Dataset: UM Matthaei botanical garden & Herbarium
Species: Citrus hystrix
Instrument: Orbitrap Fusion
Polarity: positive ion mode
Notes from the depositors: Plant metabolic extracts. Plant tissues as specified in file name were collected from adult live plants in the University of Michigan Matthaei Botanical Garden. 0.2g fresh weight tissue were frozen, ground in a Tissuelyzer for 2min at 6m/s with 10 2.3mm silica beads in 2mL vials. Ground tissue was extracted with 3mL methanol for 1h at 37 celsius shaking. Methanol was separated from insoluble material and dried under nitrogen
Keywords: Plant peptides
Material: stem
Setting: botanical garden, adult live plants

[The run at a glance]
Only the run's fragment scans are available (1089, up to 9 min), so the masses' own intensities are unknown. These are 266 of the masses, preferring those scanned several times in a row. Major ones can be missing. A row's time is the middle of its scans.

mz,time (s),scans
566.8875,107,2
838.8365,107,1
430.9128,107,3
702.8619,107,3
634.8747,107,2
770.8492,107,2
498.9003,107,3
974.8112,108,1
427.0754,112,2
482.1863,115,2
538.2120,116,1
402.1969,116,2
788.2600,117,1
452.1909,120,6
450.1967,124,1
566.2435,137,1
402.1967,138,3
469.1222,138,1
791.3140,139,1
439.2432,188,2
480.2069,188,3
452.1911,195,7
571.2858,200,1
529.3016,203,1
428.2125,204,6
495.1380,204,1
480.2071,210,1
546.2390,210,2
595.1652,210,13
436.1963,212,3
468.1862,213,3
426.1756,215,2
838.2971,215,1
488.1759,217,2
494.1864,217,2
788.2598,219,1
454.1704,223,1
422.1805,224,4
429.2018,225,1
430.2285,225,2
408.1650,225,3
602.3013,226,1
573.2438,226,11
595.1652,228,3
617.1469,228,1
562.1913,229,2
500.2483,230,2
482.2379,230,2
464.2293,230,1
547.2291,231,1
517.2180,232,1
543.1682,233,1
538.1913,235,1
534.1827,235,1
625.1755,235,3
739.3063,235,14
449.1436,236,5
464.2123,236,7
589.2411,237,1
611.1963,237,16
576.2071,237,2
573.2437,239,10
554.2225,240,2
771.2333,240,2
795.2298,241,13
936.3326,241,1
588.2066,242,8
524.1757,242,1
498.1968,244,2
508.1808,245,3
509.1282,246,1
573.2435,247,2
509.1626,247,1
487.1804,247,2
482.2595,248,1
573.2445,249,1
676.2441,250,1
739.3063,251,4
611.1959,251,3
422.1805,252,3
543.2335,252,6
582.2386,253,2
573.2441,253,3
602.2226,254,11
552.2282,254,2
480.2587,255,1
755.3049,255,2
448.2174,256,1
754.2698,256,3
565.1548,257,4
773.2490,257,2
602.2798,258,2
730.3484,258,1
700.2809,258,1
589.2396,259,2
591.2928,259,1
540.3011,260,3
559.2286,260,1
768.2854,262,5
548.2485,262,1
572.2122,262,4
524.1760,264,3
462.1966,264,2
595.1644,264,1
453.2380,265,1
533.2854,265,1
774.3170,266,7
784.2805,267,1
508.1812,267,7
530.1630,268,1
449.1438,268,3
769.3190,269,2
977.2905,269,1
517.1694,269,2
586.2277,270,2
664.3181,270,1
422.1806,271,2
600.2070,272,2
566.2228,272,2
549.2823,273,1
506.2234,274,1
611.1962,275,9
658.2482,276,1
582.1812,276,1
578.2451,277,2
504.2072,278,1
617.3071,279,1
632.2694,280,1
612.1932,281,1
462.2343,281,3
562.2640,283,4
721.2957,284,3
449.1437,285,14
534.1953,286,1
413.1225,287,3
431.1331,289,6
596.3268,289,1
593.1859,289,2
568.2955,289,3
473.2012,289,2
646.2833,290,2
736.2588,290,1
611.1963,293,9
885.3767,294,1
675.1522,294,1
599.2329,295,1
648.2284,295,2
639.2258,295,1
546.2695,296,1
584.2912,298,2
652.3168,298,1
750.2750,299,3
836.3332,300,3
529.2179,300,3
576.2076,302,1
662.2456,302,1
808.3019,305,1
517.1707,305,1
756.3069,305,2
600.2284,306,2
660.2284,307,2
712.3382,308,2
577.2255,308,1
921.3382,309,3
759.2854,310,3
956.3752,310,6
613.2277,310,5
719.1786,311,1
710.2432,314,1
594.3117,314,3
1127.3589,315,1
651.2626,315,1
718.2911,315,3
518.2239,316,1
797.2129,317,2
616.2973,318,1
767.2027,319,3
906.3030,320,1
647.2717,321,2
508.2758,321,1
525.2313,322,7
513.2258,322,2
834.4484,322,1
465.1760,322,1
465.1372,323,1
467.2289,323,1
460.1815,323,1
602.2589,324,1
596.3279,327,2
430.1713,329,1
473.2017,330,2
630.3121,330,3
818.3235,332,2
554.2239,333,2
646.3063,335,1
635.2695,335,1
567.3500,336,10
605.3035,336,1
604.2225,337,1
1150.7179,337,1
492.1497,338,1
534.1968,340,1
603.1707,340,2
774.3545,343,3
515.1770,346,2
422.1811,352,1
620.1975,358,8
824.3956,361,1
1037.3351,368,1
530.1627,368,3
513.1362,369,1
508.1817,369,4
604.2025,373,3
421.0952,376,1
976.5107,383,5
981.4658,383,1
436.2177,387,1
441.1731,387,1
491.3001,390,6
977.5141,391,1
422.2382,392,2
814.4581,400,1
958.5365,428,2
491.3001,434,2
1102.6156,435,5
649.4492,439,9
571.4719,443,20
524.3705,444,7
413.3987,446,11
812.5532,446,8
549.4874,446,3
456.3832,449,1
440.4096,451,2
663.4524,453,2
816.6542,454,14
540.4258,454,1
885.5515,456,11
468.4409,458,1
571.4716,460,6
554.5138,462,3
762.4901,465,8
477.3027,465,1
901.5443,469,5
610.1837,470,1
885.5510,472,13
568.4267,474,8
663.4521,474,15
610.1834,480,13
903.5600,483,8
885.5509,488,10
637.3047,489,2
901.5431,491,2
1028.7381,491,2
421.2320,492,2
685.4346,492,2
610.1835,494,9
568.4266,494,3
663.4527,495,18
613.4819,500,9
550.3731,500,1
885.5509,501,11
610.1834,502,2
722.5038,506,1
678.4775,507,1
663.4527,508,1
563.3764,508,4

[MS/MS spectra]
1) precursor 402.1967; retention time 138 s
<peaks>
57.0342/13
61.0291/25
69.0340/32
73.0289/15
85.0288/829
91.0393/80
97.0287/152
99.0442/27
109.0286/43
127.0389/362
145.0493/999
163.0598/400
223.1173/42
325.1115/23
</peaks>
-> Tentatively CCCOC1OC(CO)C(OC2OC(CO)C(O)C(O)C2O)C(O)C1O or a related isomer (C15H28O11, [M+NH4]+). Estimated probability 0.52. Likely class: Organooxygen compounds.
Peak formulas, by exact mass: 85.0288 C4H5O2+; 91.0393 C3H7O3+; 97.0287 C5H5O2+; 109.0286 C6H5O2+; 127.0389 C6H7O3+; 145.0493 C6H9O4+; 163.0598 C6H11O5+; 223.1173 C9H19O6+
Chance of each structure for C15H28O11 [M+NH4]+: CCCOC1OC(CO)C(OC2OC(CO)C(O)C(O)C2O)C(O)C1O, p=0.12; CCCOC1OC(COC2OC(CO)C(O)C(O)C2O)C(O)C(O)C1O, p=0.11; something else, p=0.77

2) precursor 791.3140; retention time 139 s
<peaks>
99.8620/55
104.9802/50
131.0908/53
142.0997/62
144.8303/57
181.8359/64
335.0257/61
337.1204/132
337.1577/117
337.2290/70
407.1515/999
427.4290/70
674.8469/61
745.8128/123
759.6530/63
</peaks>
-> Elutes with scan 1, and the two masses fit one molecule, C15H28O11, as [M+NH4]+ there and [2M+Na]+ here. Tentatively CCCOC1OC(CO)C(OC2OC(CO)C(O)C(O)C2O)C(O)C1O or a related isomer (C15H28O11, [2M+Na]+). Another ion of the same compound would help confirm this. Estimated probability 0.51.
Peak formulas, by exact mass: 337.1577 C25H21O+; 407.1515 C15H28NaO11+

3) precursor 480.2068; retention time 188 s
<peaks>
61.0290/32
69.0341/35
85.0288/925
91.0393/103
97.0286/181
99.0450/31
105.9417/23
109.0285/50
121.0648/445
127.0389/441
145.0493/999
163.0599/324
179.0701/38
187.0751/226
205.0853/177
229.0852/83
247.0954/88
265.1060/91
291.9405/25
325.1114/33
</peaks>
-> Tentatively OCC1OC(OCCc2ccc(OC3OC(CO)C(O)C(O)C3O)cc2)C(O)C(O)C1O or a related isomer (C20H30O12, [M+NH4]+). Estimated probability 0.51.
Peak formulas, by exact mass: 85.0288 C4H5O2+; 91.0393 C3H7O3+; 97.0286 C5H5O2+; 109.0285 C6H5O2+; 121.0648 C8H9O+; 127.0389 C6H7O3+; 145.0493 C6H9O4+; 163.0599 C6H11O5+; 187.0751 C12H11O2+; 205.0853 C12H13O3+; 229.0852 C14H13O3+; 247.0954 C14H15O4+

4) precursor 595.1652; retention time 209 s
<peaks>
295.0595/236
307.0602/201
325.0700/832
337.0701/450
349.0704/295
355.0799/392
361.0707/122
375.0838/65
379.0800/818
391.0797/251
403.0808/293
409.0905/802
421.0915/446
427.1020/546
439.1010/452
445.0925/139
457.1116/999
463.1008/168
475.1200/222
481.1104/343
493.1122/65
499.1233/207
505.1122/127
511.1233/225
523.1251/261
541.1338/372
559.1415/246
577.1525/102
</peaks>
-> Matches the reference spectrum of Vicenin 2. Formula C27H30O15, ion [M+H]+, structure O=c1cc(-c2ccc(O)cc2)oc2c(C3OC(CO)C(O)C(O)C3O)c(O)c(C3OC(CO)C(O)C(O)C3O)c(O)c12.
Peak formulas, by exact mass: 295.0595 C17H11O5+; 307.0602 C18H11O5+; 325.0700 C18H13O6+; 337.0701 C19H13O6+; 355.0799 C19H15O7+; 427.1020 C22H19O9+; 445.0925 C25H17O8+; 457.1116 C23H21O10+; 463.1008 C25H19O9+; 493.1122 C26H21O10+; 499.1233 C25H23O11+; 505.1122 C27H21O10+; 511.1233 C26H23O11+; 541.1338 C27H25O12+ loss of 3 H2O

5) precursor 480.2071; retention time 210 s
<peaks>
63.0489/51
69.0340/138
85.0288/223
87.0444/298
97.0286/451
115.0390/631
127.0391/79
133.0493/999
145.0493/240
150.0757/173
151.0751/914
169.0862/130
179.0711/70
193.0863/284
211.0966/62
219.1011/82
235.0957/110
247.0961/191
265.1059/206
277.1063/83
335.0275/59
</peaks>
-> Tentatively COc1cc(CCOC2OC(COC3OCC(O)(CO)C3O)C(O)C(O)C2O)ccc1O or a related isomer (C20H30O12, [M+NH4]+). Estimated probability 0.51.
Peak formulas, by exact mass: 69.0340 C4H5O+; 85.0288 C4H5O2+; 87.0444 C4H7O2+; 97.0286 C5H5O2+; 115.0390 C5H7O3+; 127.0391 C6H7O3+; 133.0493 C5H9O4+; 145.0493 C6H9O4+; 150.0757 C5H12NO4+; 151.0751 C9H11O2+; 169.0862 C9H13O3+; 193.0863 C11H13O3+; 211.0966 C11H15O4+; 219.1011 C13H15O3+; 235.0957 C13H15O4+; 247.0961 C14H15O4+
Chance of each structure for C20H30O12 [M+NH4]+: COc1cc(CCOC2OC(COC3OCC(O)(CO)C3O)C(O)C(O)C2O)ccc1O, p=0.14; COc1cc(CCO)ccc1OC1OC(COC2OCC(O)(CO)C2O)C(O)C(O)C1O, p=0.05; something else, p=0.81

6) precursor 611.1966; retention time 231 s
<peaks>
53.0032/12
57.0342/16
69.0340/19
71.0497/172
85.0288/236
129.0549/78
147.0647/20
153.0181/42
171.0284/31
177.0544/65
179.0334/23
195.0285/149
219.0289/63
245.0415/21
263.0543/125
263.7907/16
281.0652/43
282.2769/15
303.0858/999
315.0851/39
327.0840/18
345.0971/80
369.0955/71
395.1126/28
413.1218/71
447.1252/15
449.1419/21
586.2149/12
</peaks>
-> Neohesperidin, C28H34O15, [M+H]+, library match (level 2). SMILES COc1ccc(C2CC(=O)c3c(O)cc(OC4OC(CO)C(O)C(O)C4OC4OC(C)C(O)C(O)C4O)cc3O2)cc1O Ambiguous: Hesperidin (COc1ccc(C2CC(=O)c3c(O)cc(OC4OC(COC5OC(C)C(O)C(O)C5O)C(O)C(O)C4O)cc3O2)cc1O) fits too. Belongs to Phenylpropanoids and polyketides > Flavonoids.
Peak formulas, by exact mass: 57.0342 C3H5O+; 69.0340 C4H5O+; 71.0497 C4H7O+; 85.0288 C4H5O2+; 129.0549 C6H9O3+; 147.0647 C6H11O4+; 153.0181 C7H5O4+; 171.0284 C7H7O5+; 177.0544 C10H9O3+; 179.0334 C9H7O4+; 195.0285 C9H7O5+; 219.0289 C11H7O5+; 263.0543 C13H11O6+; 281.0652 C13H13O7+; 303.0858 C16H15O6+; 315.0851 C17H15O6+; 345.0971 C18H17O7+; 369.0955 C20H17O7+; 413.1218 C22H21O8+

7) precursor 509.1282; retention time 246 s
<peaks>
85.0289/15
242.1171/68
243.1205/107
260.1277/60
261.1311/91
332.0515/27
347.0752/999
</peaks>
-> Tentatively Spinacetin 3-glucoside, COc1cc(-c2oc3cc(O)c(OC)c(O)c3c(=O)c2OC2OC(CO)C(O)C(O)C2O)ccc1O or a related isomer (C23H24O13, [M+H]+). Estimated probability 0.51.
Peak formulas, by exact mass: 347.0752 C17H15O8+

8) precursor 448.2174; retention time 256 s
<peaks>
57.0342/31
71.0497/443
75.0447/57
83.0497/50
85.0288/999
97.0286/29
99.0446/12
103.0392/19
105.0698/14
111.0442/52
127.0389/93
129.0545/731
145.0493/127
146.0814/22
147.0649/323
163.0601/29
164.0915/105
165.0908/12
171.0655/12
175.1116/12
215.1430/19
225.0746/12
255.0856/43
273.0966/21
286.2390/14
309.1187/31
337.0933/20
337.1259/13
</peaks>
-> Tentatively CC1OC(OC2C(O)C(CO)OC(OCCc3ccccc3)C2O)C(O)C(O)C1O or a related isomer (C20H30O10, [M+NH4]+). Estimated probability 0.52. Likely class: Organooxygen compounds.
Peak formulas, by exact mass: 71.0497 C4H7O+; 75.0447 C3H7O2+; 83.0497 C5H7O+; 85.0288 C4H5O2+; 111.0442 C6H7O2+; 127.0389 C6H7O3+; 129.0545 C6H9O3+; 145.0493 C6H9O4+; 147.0649 C6H11O4+; 164.0915 C6H14NO4+; 255.0856 C12H15O6+

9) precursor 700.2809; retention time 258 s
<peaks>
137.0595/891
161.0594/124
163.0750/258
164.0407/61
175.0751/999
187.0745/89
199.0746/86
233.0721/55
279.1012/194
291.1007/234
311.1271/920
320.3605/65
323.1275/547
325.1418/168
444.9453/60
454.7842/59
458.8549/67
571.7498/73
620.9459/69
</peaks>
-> Tentatively COc1cc(C2Oc3c(OC)cc(C=CCOC4OC(CO)C(O)C(O)C4O)cc3C2CO)ccc1OC1OC(CO)C(O)C(O)C1O or a related isomer (C32H42O16, [M+NH4]+). Estimated probability 0.52. Likely class: 2-arylbenzofuran flavonoids.
Peak formulas, by exact mass: 137.0595 C8H9O2+; 161.0594 C10H9O2+; 163.0750 C10H11O2+; 175.0751 C11H11O2+; 187.0745 C12H11O2+; 199.0746 C13H11O2+; 279.1012 C18H15O3+; 291.1007 C19H15O3+; 311.1271 C19H19O4+; 323.1275 C20H19O4+

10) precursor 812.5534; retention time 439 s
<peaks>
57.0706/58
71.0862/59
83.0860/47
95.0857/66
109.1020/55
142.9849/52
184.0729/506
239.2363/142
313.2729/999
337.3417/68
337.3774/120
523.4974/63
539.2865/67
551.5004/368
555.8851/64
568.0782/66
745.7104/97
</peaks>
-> Lipid: SQDG 16:0_16:0 (C41H78O12S, [M+NH4]+).
Peak formulas, by exact mass: 57.0706 C4H9+; 71.0862 C5H11+; 83.0860 C6H11+; 95.0857 C7H11+; 109.1020 C8H13+; 239.2363 C16H31O+; 313.2729 C19H37O3+; 539.2865 C25H47O10S+

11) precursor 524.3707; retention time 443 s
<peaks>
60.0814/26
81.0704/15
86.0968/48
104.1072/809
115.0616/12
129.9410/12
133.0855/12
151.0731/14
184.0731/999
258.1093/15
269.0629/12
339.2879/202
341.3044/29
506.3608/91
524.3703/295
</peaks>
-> Lipid: LPC 18:0 (C26H54NO7P, [M+H]+).
Peak formulas, by exact mass: 86.0968 C5H12N+; 104.1072 C5H14NO+; 184.0731 C5H15NO4P+; 339.2879 C21H39O3+; 506.3608 C26H53NO6P+ loss of H2O; 524.3703 C26H55NO7P+ (precursor)

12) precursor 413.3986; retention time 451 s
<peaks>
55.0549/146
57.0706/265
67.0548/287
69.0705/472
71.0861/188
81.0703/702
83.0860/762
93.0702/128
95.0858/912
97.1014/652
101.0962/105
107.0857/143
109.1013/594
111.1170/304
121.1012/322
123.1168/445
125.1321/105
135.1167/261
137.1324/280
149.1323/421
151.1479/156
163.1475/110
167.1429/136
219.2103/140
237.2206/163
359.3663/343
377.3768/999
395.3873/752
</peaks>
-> Ion C26H53O3+, likely [M+H]+ of C26H52O3; structure open. Estimated probability 0.87. Likely class: Fatty Acyls.
Peak formulas, by exact mass: 55.0549 C4H7+; 57.0706 C4H9+; 67.0548 C5H7+; 69.0705 C5H9+; 71.0861 C5H11+; 81.0703 C6H9+; 83.0860 C6H11+; 93.0702 C7H9+; 95.0858 C7H11+; 97.1014 C7H13+; 101.0962 C6H13O+; 107.0857 C8H11+; 109.1013 C8H13+; 111.1170 C8H15+; 121.1012 C9H13+; 123.1168 C9H15+; 125.1321 C9H17+; 135.1167 C10H15+; 137.1324 C10H17+; 149.1323 C11H17+; 151.1479 C11H19+; 163.1475 C12H19+; 167.1429 C11H19O+; 219.2103 C16H27+; 359.3663 C26H47+ loss of 3 H2O; 377.3768 C26H49O+ loss of 2 H2O; 395.3873 C26H51O2+ loss of H2O

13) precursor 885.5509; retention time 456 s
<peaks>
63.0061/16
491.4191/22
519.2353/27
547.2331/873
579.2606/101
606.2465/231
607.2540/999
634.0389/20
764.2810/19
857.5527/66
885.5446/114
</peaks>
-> Tentatively Pheophytin-b, C=Cc1c(C)c2cc3nc(c4c5[nH]c(cc6nc(cc1[nH]2)C(C=O)=C6CC)c(C)c5C(=O)C4C(=O)OC)C(CCC(=O)OCC=C(C)CCCC(C)CCCC(C)CCCC(C)C)C3C or a related isomer (C55H72N4O6, [M+H]+). Estimated probability 0.67. Likely class: Tetrapyrroles and derivatives.
Peak formulas, by exact mass: 547.2331 C33H31N4O4+; 579.2606 C34H35N4O5+; 606.2465 C35H34N4O6+•; 607.2540 C35H35N4O6+; 885.5446 C55H73N4O6+ (precursor)

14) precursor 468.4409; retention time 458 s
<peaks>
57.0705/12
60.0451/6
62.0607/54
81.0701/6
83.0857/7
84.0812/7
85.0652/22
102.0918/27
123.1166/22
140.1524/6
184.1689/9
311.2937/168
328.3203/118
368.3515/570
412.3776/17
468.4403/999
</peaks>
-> Likely CCCCCCCCCCCCCCCCCC(=O)OCCN1C(C)(C)CC(O)CC1(C)C or a close isomer (C29H57NO3, [M+H]+). Estimated probability 0.71. Likely class: Fatty Acyls.
Peak formulas, by exact mass: 62.0607 C2H8NO+; 102.0918 C5H12NO+; 311.2937 C20H39O2+; 328.3203 C20H42NO2+; 368.3515 C23H46NO2+; 468.4403 C29H58NO3+ (precursor)

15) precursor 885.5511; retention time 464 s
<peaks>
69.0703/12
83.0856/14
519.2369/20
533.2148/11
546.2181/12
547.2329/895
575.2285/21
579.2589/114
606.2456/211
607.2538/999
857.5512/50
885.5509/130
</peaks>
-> Tentatively Pheophytin-b, C=Cc1c(C)c2cc3nc(c4c5[nH]c(cc6nc(cc1[nH]2)C(C=O)=C6CC)c(C)c5C(=O)C4C(=O)OC)C(CCC(=O)OCC=C(C)CCCC(C)CCCC(C)CCCC(C)C)C3C or a related isomer (C55H72N4O6, [M+H]+). Estimated probability 0.67. Likely class: Tetrapyrroles and derivatives.
Peak formulas, by exact mass: 547.2329 C33H31N4O4+; 579.2589 C34H35N4O5+; 606.2456 C35H34N4O6+•; 607.2538 C35H35N4O6+; 885.5509 C55H73N4O6+ (precursor)

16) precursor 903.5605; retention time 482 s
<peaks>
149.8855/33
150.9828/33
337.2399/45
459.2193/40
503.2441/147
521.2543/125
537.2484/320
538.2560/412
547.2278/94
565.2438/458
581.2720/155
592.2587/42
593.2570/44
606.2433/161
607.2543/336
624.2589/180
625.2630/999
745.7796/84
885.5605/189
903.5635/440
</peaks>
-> Tentatively C=Cc1c(C)c2cc3nc(c4c5nc(cc6[nH]c(cc1[nH]2)c(C)c6CC)C(C)=C5C(=O)OC4(O)C(=O)OC)C(CCC(=O)OCC=C(C)CCCC(C)CCCC(C)CCCC(C)C)C3C or a related isomer (C55H74N4O7, [M+H]+). Estimated probability 0.62. Likely class: Tetrapyrroles and derivatives.
Peak formulas, by exact mass: 503.2441 C32H31N4O2+; 537.2484 C32H33N4O4+; 538.2560 C29H36N3O7+; 565.2438 C33H33N4O5+; 607.2543 C35H35N4O6+; 624.2589 C35H36N4O7+•; 625.2630 C35H37N4O7+; 903.5635 C55H75N4O7+ (precursor)

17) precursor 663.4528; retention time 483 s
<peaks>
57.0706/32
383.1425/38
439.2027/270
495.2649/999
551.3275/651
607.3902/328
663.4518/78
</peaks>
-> Level 2: Tris(2,4-di-tert-butylphenyl)phosphate | C42H63O4P | [M+H]+ | CC(C)(C)c1ccc(OP(=O)(Oc2ccc(C(C)(C)C)cc2C(C)(C)C)Oc2ccc(C(C)(C)C)cc2C(C)(C)C)c(C(C)(C)C)c1 Regioisomers cannot be ruled out by MS2.
Peak formulas, by exact mass: 439.2027 C26H32O4P+; 495.2649 C30H40O4P+; 551.3275 C34H48O4P+; 607.3902 C38H56O4P+ loss of C4H8; 663.4518 C42H64O4P+ (precursor)

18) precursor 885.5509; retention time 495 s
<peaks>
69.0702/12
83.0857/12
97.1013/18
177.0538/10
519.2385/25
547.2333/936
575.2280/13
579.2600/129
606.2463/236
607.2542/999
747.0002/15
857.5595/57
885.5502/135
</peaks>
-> Tentatively Pheophytin-b, C=Cc1c(C)c2cc3nc(c4c5[nH]c(cc6nc(cc1[nH]2)C(C=O)=C6CC)c(C)c5C(=O)C4C(=O)OC)C(CCC(=O)OCC=C(C)CCCC(C)CCCC(C)CCCC(C)C)C3C or a related isomer (C55H72N4O6, [M+H]+). Estimated probability 0.67. Likely class: Tetrapyrroles and derivatives.
Peak formulas, by exact mass: 547.2333 C33H31N4O4+; 579.2600 C34H35N4O5+; 606.2463 C35H34N4O6+•; 607.2542 C35H35N4O6+; 857.5595 C54H73N4O5+ loss of CO; 885.5502 C55H73N4O6+ (precursor)

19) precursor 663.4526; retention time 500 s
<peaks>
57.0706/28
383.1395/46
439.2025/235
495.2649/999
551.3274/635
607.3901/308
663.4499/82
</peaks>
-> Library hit: Tris(2,4-di-tert-butylphenyl)phosphate; C42H63O4P; [M+H]+; CC(C)(C)c1ccc(OP(=O)(Oc2ccc(C(C)(C)C)cc2C(C)(C)C)Oc2ccc(C(C)(C)C)cc2C(C)(C)C)c(C(C)(C)C)c1.
Peak formulas, by exact mass: 383.1395 C22H24O4P+; 439.2025 C26H32O4P+; 495.2649 C30H40O4P+; 551.3274 C34H48O4P+; 607.3901 C38H56O4P+ loss of C4H8; 663.4499 C42H64O4P+ (precursor)

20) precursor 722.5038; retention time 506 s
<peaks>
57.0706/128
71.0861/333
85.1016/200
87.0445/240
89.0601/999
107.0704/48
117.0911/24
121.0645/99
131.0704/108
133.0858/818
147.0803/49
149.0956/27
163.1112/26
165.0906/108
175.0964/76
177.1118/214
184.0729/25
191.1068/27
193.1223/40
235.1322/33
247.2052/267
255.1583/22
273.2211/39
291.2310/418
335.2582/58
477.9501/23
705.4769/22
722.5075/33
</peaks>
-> Tentatively CCCCCCCCCc1ccc(OCCOCCOCCOCCOCCOCCOCCOCCOCCOCCOCCO)cc1 or a related isomer (C37H68O12, [M+NH4]+). Estimated probability 0.53.
Peak formulas, by exact mass: 57.0706 C4H9+; 71.0861 C5H11+; 85.1016 C6H13+; 87.0445 C4H7O2+; 89.0601 C4H9O2+; 107.0704 C4H11O3+; 121.0645 C8H9O+; 131.0704 C6H11O3+; 133.0858 C6H13O3+; 147.0803 C10H11O+; 165.0906 C10H13O2+; 175.0964 C8H15O4+; 177.1118 C8H17O4+; 193.1223 C12H17O2+; 247.2052 C17H27O+; 291.2310 C19H31O2+; 335.2582 C21H35O3+; 722.5075 C37H72NO12+ (precursor)
Chance of each structure for C37H68O12 [M+NH4]+: CCCCCCCCCc1ccc(OCCOCCOCCOCCOCCOCCOCCOCCOCCOCCOCCO)cc1, p=0.37; CCCCCCC(C)(C)c1ccc(OCCOCCOCCOCCOCCOCCOCCOCCOCCOCCOCCO)cc1, p=0.11; CCC(C)CCC(CC)c1ccc(OCCOCCOCCOCCOCCOCCOCCOCCOCCOCCOCCO)cc1, p=0.06; something else, p=0.46

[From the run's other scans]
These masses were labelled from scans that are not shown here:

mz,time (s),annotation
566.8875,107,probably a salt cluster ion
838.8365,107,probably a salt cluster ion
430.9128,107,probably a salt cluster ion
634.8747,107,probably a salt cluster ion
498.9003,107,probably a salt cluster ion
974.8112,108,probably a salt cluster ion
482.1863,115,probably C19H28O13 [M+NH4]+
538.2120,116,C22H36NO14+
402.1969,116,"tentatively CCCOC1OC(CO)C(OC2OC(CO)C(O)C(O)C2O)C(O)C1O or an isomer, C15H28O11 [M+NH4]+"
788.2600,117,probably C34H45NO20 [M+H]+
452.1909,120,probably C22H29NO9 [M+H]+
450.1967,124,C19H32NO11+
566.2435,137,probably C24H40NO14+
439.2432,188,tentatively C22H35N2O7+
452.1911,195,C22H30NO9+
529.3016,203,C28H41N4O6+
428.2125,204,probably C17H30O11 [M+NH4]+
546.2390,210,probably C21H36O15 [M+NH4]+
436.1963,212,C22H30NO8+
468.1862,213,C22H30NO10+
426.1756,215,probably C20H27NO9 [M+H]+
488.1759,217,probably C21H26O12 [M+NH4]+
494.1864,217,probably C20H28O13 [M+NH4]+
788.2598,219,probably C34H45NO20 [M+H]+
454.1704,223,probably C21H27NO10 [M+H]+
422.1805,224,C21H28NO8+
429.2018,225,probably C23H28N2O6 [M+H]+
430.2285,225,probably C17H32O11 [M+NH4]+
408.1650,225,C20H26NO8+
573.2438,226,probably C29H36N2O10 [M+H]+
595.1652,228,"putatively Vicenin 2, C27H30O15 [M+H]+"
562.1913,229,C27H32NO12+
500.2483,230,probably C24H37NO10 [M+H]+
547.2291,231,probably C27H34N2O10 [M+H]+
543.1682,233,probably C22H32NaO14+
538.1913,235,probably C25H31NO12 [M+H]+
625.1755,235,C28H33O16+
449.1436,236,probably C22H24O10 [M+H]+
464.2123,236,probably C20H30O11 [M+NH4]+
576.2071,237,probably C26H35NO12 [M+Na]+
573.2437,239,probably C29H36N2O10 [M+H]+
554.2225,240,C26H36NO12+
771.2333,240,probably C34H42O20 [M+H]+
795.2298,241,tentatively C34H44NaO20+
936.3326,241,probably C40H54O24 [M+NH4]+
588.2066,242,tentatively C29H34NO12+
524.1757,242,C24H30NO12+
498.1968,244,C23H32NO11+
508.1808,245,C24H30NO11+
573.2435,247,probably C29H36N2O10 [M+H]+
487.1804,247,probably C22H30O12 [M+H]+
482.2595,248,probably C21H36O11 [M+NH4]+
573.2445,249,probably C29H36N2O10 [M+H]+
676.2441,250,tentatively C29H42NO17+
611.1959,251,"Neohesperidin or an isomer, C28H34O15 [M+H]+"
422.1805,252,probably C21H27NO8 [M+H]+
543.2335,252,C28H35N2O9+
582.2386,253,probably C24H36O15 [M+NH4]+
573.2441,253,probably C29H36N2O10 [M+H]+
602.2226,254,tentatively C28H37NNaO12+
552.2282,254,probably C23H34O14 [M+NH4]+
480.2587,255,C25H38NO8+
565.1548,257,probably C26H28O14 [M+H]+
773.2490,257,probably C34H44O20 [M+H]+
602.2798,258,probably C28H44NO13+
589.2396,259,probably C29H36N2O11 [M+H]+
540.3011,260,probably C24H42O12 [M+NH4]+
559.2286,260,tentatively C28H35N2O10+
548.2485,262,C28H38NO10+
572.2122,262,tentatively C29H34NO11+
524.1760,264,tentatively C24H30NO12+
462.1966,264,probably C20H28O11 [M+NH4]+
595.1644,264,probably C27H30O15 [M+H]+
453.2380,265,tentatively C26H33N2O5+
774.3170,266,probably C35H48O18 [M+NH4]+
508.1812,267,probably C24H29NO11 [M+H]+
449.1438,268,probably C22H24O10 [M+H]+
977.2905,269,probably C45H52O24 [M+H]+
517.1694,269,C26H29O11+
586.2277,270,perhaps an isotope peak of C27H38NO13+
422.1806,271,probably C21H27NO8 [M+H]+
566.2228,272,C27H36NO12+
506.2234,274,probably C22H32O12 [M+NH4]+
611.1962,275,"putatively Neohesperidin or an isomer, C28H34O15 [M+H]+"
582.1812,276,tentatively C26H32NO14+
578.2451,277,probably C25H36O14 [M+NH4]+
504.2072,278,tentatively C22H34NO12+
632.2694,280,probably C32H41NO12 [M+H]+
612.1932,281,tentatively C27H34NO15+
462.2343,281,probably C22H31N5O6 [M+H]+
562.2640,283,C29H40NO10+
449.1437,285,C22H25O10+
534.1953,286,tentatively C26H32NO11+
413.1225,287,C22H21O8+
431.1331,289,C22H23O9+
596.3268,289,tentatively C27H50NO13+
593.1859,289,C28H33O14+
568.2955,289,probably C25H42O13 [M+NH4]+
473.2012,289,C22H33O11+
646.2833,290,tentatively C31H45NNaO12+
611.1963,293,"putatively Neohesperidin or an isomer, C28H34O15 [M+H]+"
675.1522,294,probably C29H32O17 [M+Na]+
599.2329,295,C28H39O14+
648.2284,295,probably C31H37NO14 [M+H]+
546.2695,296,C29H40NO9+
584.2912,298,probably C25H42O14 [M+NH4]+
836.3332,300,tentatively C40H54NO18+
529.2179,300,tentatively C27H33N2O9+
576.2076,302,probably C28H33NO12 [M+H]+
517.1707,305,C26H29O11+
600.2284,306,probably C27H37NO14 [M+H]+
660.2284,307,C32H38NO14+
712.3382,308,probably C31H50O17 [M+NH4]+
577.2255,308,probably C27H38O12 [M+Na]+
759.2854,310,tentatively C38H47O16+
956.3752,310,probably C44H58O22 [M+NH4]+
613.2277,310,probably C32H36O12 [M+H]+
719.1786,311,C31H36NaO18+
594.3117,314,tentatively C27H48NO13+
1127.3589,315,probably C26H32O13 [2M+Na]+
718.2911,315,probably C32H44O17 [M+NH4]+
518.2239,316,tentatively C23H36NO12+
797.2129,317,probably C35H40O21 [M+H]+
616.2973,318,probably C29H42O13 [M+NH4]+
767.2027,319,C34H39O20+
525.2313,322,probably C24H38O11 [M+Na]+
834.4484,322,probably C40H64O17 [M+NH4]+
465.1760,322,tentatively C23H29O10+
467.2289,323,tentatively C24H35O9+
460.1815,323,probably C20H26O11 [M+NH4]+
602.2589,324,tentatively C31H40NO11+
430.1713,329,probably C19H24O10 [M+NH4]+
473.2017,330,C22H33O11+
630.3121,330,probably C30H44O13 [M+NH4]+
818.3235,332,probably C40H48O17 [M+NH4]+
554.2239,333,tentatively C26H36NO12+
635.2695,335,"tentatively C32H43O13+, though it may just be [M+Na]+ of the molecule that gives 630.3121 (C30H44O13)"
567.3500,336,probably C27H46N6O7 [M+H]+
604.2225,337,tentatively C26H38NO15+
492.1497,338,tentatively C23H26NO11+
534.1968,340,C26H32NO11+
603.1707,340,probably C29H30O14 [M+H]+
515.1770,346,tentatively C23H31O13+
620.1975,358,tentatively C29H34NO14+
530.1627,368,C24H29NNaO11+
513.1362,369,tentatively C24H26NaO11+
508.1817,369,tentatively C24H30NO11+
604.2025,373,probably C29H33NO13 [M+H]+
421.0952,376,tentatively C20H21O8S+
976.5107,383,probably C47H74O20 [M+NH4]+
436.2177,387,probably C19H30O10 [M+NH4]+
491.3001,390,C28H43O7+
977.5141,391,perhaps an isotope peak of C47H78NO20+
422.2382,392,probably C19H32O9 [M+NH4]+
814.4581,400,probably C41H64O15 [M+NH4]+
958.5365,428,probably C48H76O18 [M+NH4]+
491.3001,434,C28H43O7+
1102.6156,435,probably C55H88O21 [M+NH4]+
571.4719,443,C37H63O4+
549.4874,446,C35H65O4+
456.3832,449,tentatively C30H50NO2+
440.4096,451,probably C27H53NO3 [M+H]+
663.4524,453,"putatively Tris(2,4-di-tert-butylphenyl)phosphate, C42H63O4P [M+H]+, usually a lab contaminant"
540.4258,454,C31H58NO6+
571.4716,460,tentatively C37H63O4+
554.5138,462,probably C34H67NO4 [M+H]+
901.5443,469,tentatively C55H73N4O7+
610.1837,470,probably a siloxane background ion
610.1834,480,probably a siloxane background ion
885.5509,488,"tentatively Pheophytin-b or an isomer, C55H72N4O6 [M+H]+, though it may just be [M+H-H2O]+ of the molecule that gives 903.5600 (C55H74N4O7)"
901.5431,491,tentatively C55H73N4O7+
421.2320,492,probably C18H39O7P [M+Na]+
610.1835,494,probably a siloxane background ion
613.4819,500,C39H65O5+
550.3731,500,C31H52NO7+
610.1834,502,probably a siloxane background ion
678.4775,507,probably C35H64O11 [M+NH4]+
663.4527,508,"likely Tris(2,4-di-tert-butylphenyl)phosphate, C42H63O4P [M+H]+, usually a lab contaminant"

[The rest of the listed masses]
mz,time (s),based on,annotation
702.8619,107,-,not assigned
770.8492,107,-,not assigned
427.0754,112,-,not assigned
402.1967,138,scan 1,"tentatively CCCOC1OC(CO)C(OC2OC(CO)C(O)C(O)C2O)C(O)C1O or an isomer, C15H28O11 [M+NH4]+"
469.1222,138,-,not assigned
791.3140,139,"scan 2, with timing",probably [2M+Na]+ of the molecule that gives 402.1967 (tentatively CCCOC1OC(CO)C(OC2OC(CO)C(O)C(O)C2O)C(O)C1O or an isomer)
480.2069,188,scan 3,"tentatively OCC1OC(OCCc2ccc(OC3OC(CO)C(O)C(O)C3O)cc2)C(O)C(O)C1O or an isomer, C20H30O12 [M+NH4]+"
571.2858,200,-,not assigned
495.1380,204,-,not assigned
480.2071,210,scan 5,"tentatively COc1cc(CCOC2OC(COC3OCC(O)(CO)C3O)C(O)C(O)C2O)ccc1O or an isomer, C20H30O12 [M+NH4]+"
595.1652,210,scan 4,"putatively Vicenin 2, C27H30O15 [M+H]+"
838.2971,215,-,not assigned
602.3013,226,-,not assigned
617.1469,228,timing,probably [M+Na]+ of the molecule that gives 595.1652 (putatively Vicenin 2)
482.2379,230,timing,probably [M+H-H2O]+ of the molecule that gives 500.2483 (C24H37NO10)
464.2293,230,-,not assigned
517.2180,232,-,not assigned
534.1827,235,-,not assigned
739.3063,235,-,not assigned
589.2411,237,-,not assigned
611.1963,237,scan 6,"putatively Neohesperidin or an isomer, C28H34O15 [M+H]+"
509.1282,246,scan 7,"tentatively Spinacetin 3-glucoside or an isomer, C23H24O13 [M+H]+"
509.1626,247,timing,probably [M+Na]+ of the molecule that gives 487.1804 (C22H30O12)
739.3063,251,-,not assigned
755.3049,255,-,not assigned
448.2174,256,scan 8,"tentatively CC1OC(OC2C(O)C(CO)OC(OCCc3ccccc3)C2O)C(O)C(O)C1O or an isomer, C20H30O10 [M+NH4]+"
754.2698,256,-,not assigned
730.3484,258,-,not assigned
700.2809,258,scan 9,"tentatively COc1cc(C2Oc3c(OC)cc(C=CCOC4OC(CO)C(O)C(O)C4O)cc3C2CO)ccc1OC1OC(CO)C(O)C(O)C1O or an isomer, C32H42O16 [M+NH4]+"
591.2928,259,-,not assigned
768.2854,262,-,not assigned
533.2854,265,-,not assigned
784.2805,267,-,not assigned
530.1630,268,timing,probably [M+Na]+ of the molecule that gives 508.1812 (C24H29NO11)
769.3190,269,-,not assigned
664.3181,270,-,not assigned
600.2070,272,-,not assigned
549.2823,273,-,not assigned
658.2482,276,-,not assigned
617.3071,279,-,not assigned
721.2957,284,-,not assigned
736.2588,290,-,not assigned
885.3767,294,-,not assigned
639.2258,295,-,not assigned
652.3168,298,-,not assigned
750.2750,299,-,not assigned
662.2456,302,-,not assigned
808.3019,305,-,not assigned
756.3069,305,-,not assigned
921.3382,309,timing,probably [M+H-H2O]+ of the molecule that gives 956.3752 (C44H58O22)
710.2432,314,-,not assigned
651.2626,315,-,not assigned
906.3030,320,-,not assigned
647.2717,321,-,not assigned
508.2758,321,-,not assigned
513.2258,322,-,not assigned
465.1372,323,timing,probably [M+Na]+ of the molecule that gives 460.1815 (C20H26O11)
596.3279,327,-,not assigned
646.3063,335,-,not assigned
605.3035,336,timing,probably [M+K]+ of the molecule that gives 567.3500 (C27H46N6O7)
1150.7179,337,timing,probably [2M+NH4]+ of the molecule that gives 567.3500 (C27H46N6O7)
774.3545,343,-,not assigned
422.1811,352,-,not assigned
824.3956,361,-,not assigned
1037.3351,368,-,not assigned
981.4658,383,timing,probably [M+Na]+ of the molecule that gives 976.5107 (C47H74O20)
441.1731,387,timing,probably [M+Na]+ of the molecule that gives 436.2177 (C19H30O10)
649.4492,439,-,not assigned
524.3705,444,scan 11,"LPC 18:0, C26H54NO7P [M+H]+"
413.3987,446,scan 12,probably C26H52O3 [M+H]+
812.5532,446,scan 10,"SQDG 16:0_16:0, C41H78O12S [M+NH4]+"
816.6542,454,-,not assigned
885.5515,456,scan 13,"tentatively Pheophytin-b or an isomer, C55H72N4O6 [M+H]+"
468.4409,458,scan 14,"likely CCCCCCCCCCCCCCCCCC(=O)OCCN1C(C)(C)CC(O)CC1(C)C or an isomer, C29H57NO3 [M+H]+, usually a lab contaminant"
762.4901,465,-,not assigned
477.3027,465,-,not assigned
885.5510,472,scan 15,"tentatively Pheophytin-b or an isomer, C55H72N4O6 [M+H]+"
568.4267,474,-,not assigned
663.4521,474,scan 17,"putatively Tris(2,4-di-tert-butylphenyl)phosphate, C42H63O4P [M+H]+, usually a lab contaminant"
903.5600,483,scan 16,"tentatively C=Cc1c(C)c2cc3nc(c4c5nc(cc6[nH]c(cc1[nH]2)c(C)c6CC)C(C)=C5C(=O)OC4(O)C(=O)OC)C(CCC(=O)OCC=C(C)CCCC(C)CCCC(C)CCCC(C)C)C3C or an isomer, C55H74N4O7 [M+H]+"
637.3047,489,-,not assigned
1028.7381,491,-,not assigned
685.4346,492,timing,"probably [M+Na]+ of the molecule that gives 663.4527 (putatively Tris(2,4-di-tert-butylphenyl)phosphate), usually a lab contaminant"
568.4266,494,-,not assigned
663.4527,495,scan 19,"putatively Tris(2,4-di-tert-butylphenyl)phosphate, C42H63O4P [M+H]+, usually a lab contaminant"
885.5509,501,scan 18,"tentatively Pheophytin-b or an isomer, C55H72N4O6 [M+H]+"
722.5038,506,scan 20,"tentatively CCCCCCCCCc1ccc(OCCOCCOCCOCCOCCOCCOCCOCCOCCOCCOCCO)cc1 or an isomer, C37H68O12 [M+NH4]+, usually a lab contaminant"
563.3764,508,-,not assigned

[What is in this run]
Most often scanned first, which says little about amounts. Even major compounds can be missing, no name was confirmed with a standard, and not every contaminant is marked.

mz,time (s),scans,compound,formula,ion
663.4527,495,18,"putatively Tris(2,4-di-tert-butylphenyl)phosphate, usually a lab contaminant",C42H63O4P,[M+H]+
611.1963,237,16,putatively Neohesperidin or an isomer,C28H34O15,[M+H]+
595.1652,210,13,putatively Vicenin 2,C27H30O15,[M+H]+
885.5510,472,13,tentatively Pheophytin-b or an isomer,C55H72N4O6,[M+H]+
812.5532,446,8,SQDG 16:0_16:0,C41H78O12S,[M+NH4]+
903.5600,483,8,tentatively C=Cc1c(C)c2cc3nc(c4c5nc(cc6[nH]c(cc1[nH]2)c(C)c6CC)C(C)=C5C(=O)OC4(O)C(=O)OC)C(CCC(=O)OCC=C(C)CCCC(C)CCCC(C)CCCC(C)C)C3C or an isomer,C55H74N4O7,[M+H]+
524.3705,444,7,LPC 18:0,C26H54NO7P,[M+H]+
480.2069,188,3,tentatively OCC1OC(OCCc2ccc(OC3OC(CO)C(O)C(O)C3O)cc2)C(O)C(O)C1O or an isomer,C20H30O12,[M+NH4]+
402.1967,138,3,tentatively CCCOC1OC(CO)C(OC2OC(CO)C(O)C(O)C2O)C(O)C1O or an isomer,C15H28O11,[M+NH4]+
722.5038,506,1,"tentatively CCCCCCCCCc1ccc(OCCOCCOCCOCCOCCOCCOCCOCCOCCOCCOCCO)cc1 or an isomer, usually a lab contaminant",C37H68O12,[M+NH4]+
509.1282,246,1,tentatively Spinacetin 3-glucoside or an isomer,C23H24O13,[M+H]+
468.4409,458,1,"likely CCCCCCCCCCCCCCCCCC(=O)OCCN1C(C)(C)CC(O)CC1(C)C or an isomer, usually a lab contaminant",C29H57NO3,[M+H]+
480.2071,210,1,tentatively COc1cc(CCOC2OC(COC3OCC(O)(CO)C3O)C(O)C(O)C2O)ccc1O or an isomer,C20H30O12,[M+NH4]+
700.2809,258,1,tentatively COc1cc(C2Oc3c(OC)cc(C=CCOC4OC(CO)C(O)C(O)C4O)cc3C2CO)ccc1OC1OC(CO)C(O)C(O)C1O or an isomer,C32H42O16,[M+NH4]+
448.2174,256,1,tentatively CC1OC(OC2C(O)C(CO)OC(OCCc3ccccc3)C2O)C(O)C(O)C1O or an isomer,C20H30O10,[M+NH4]+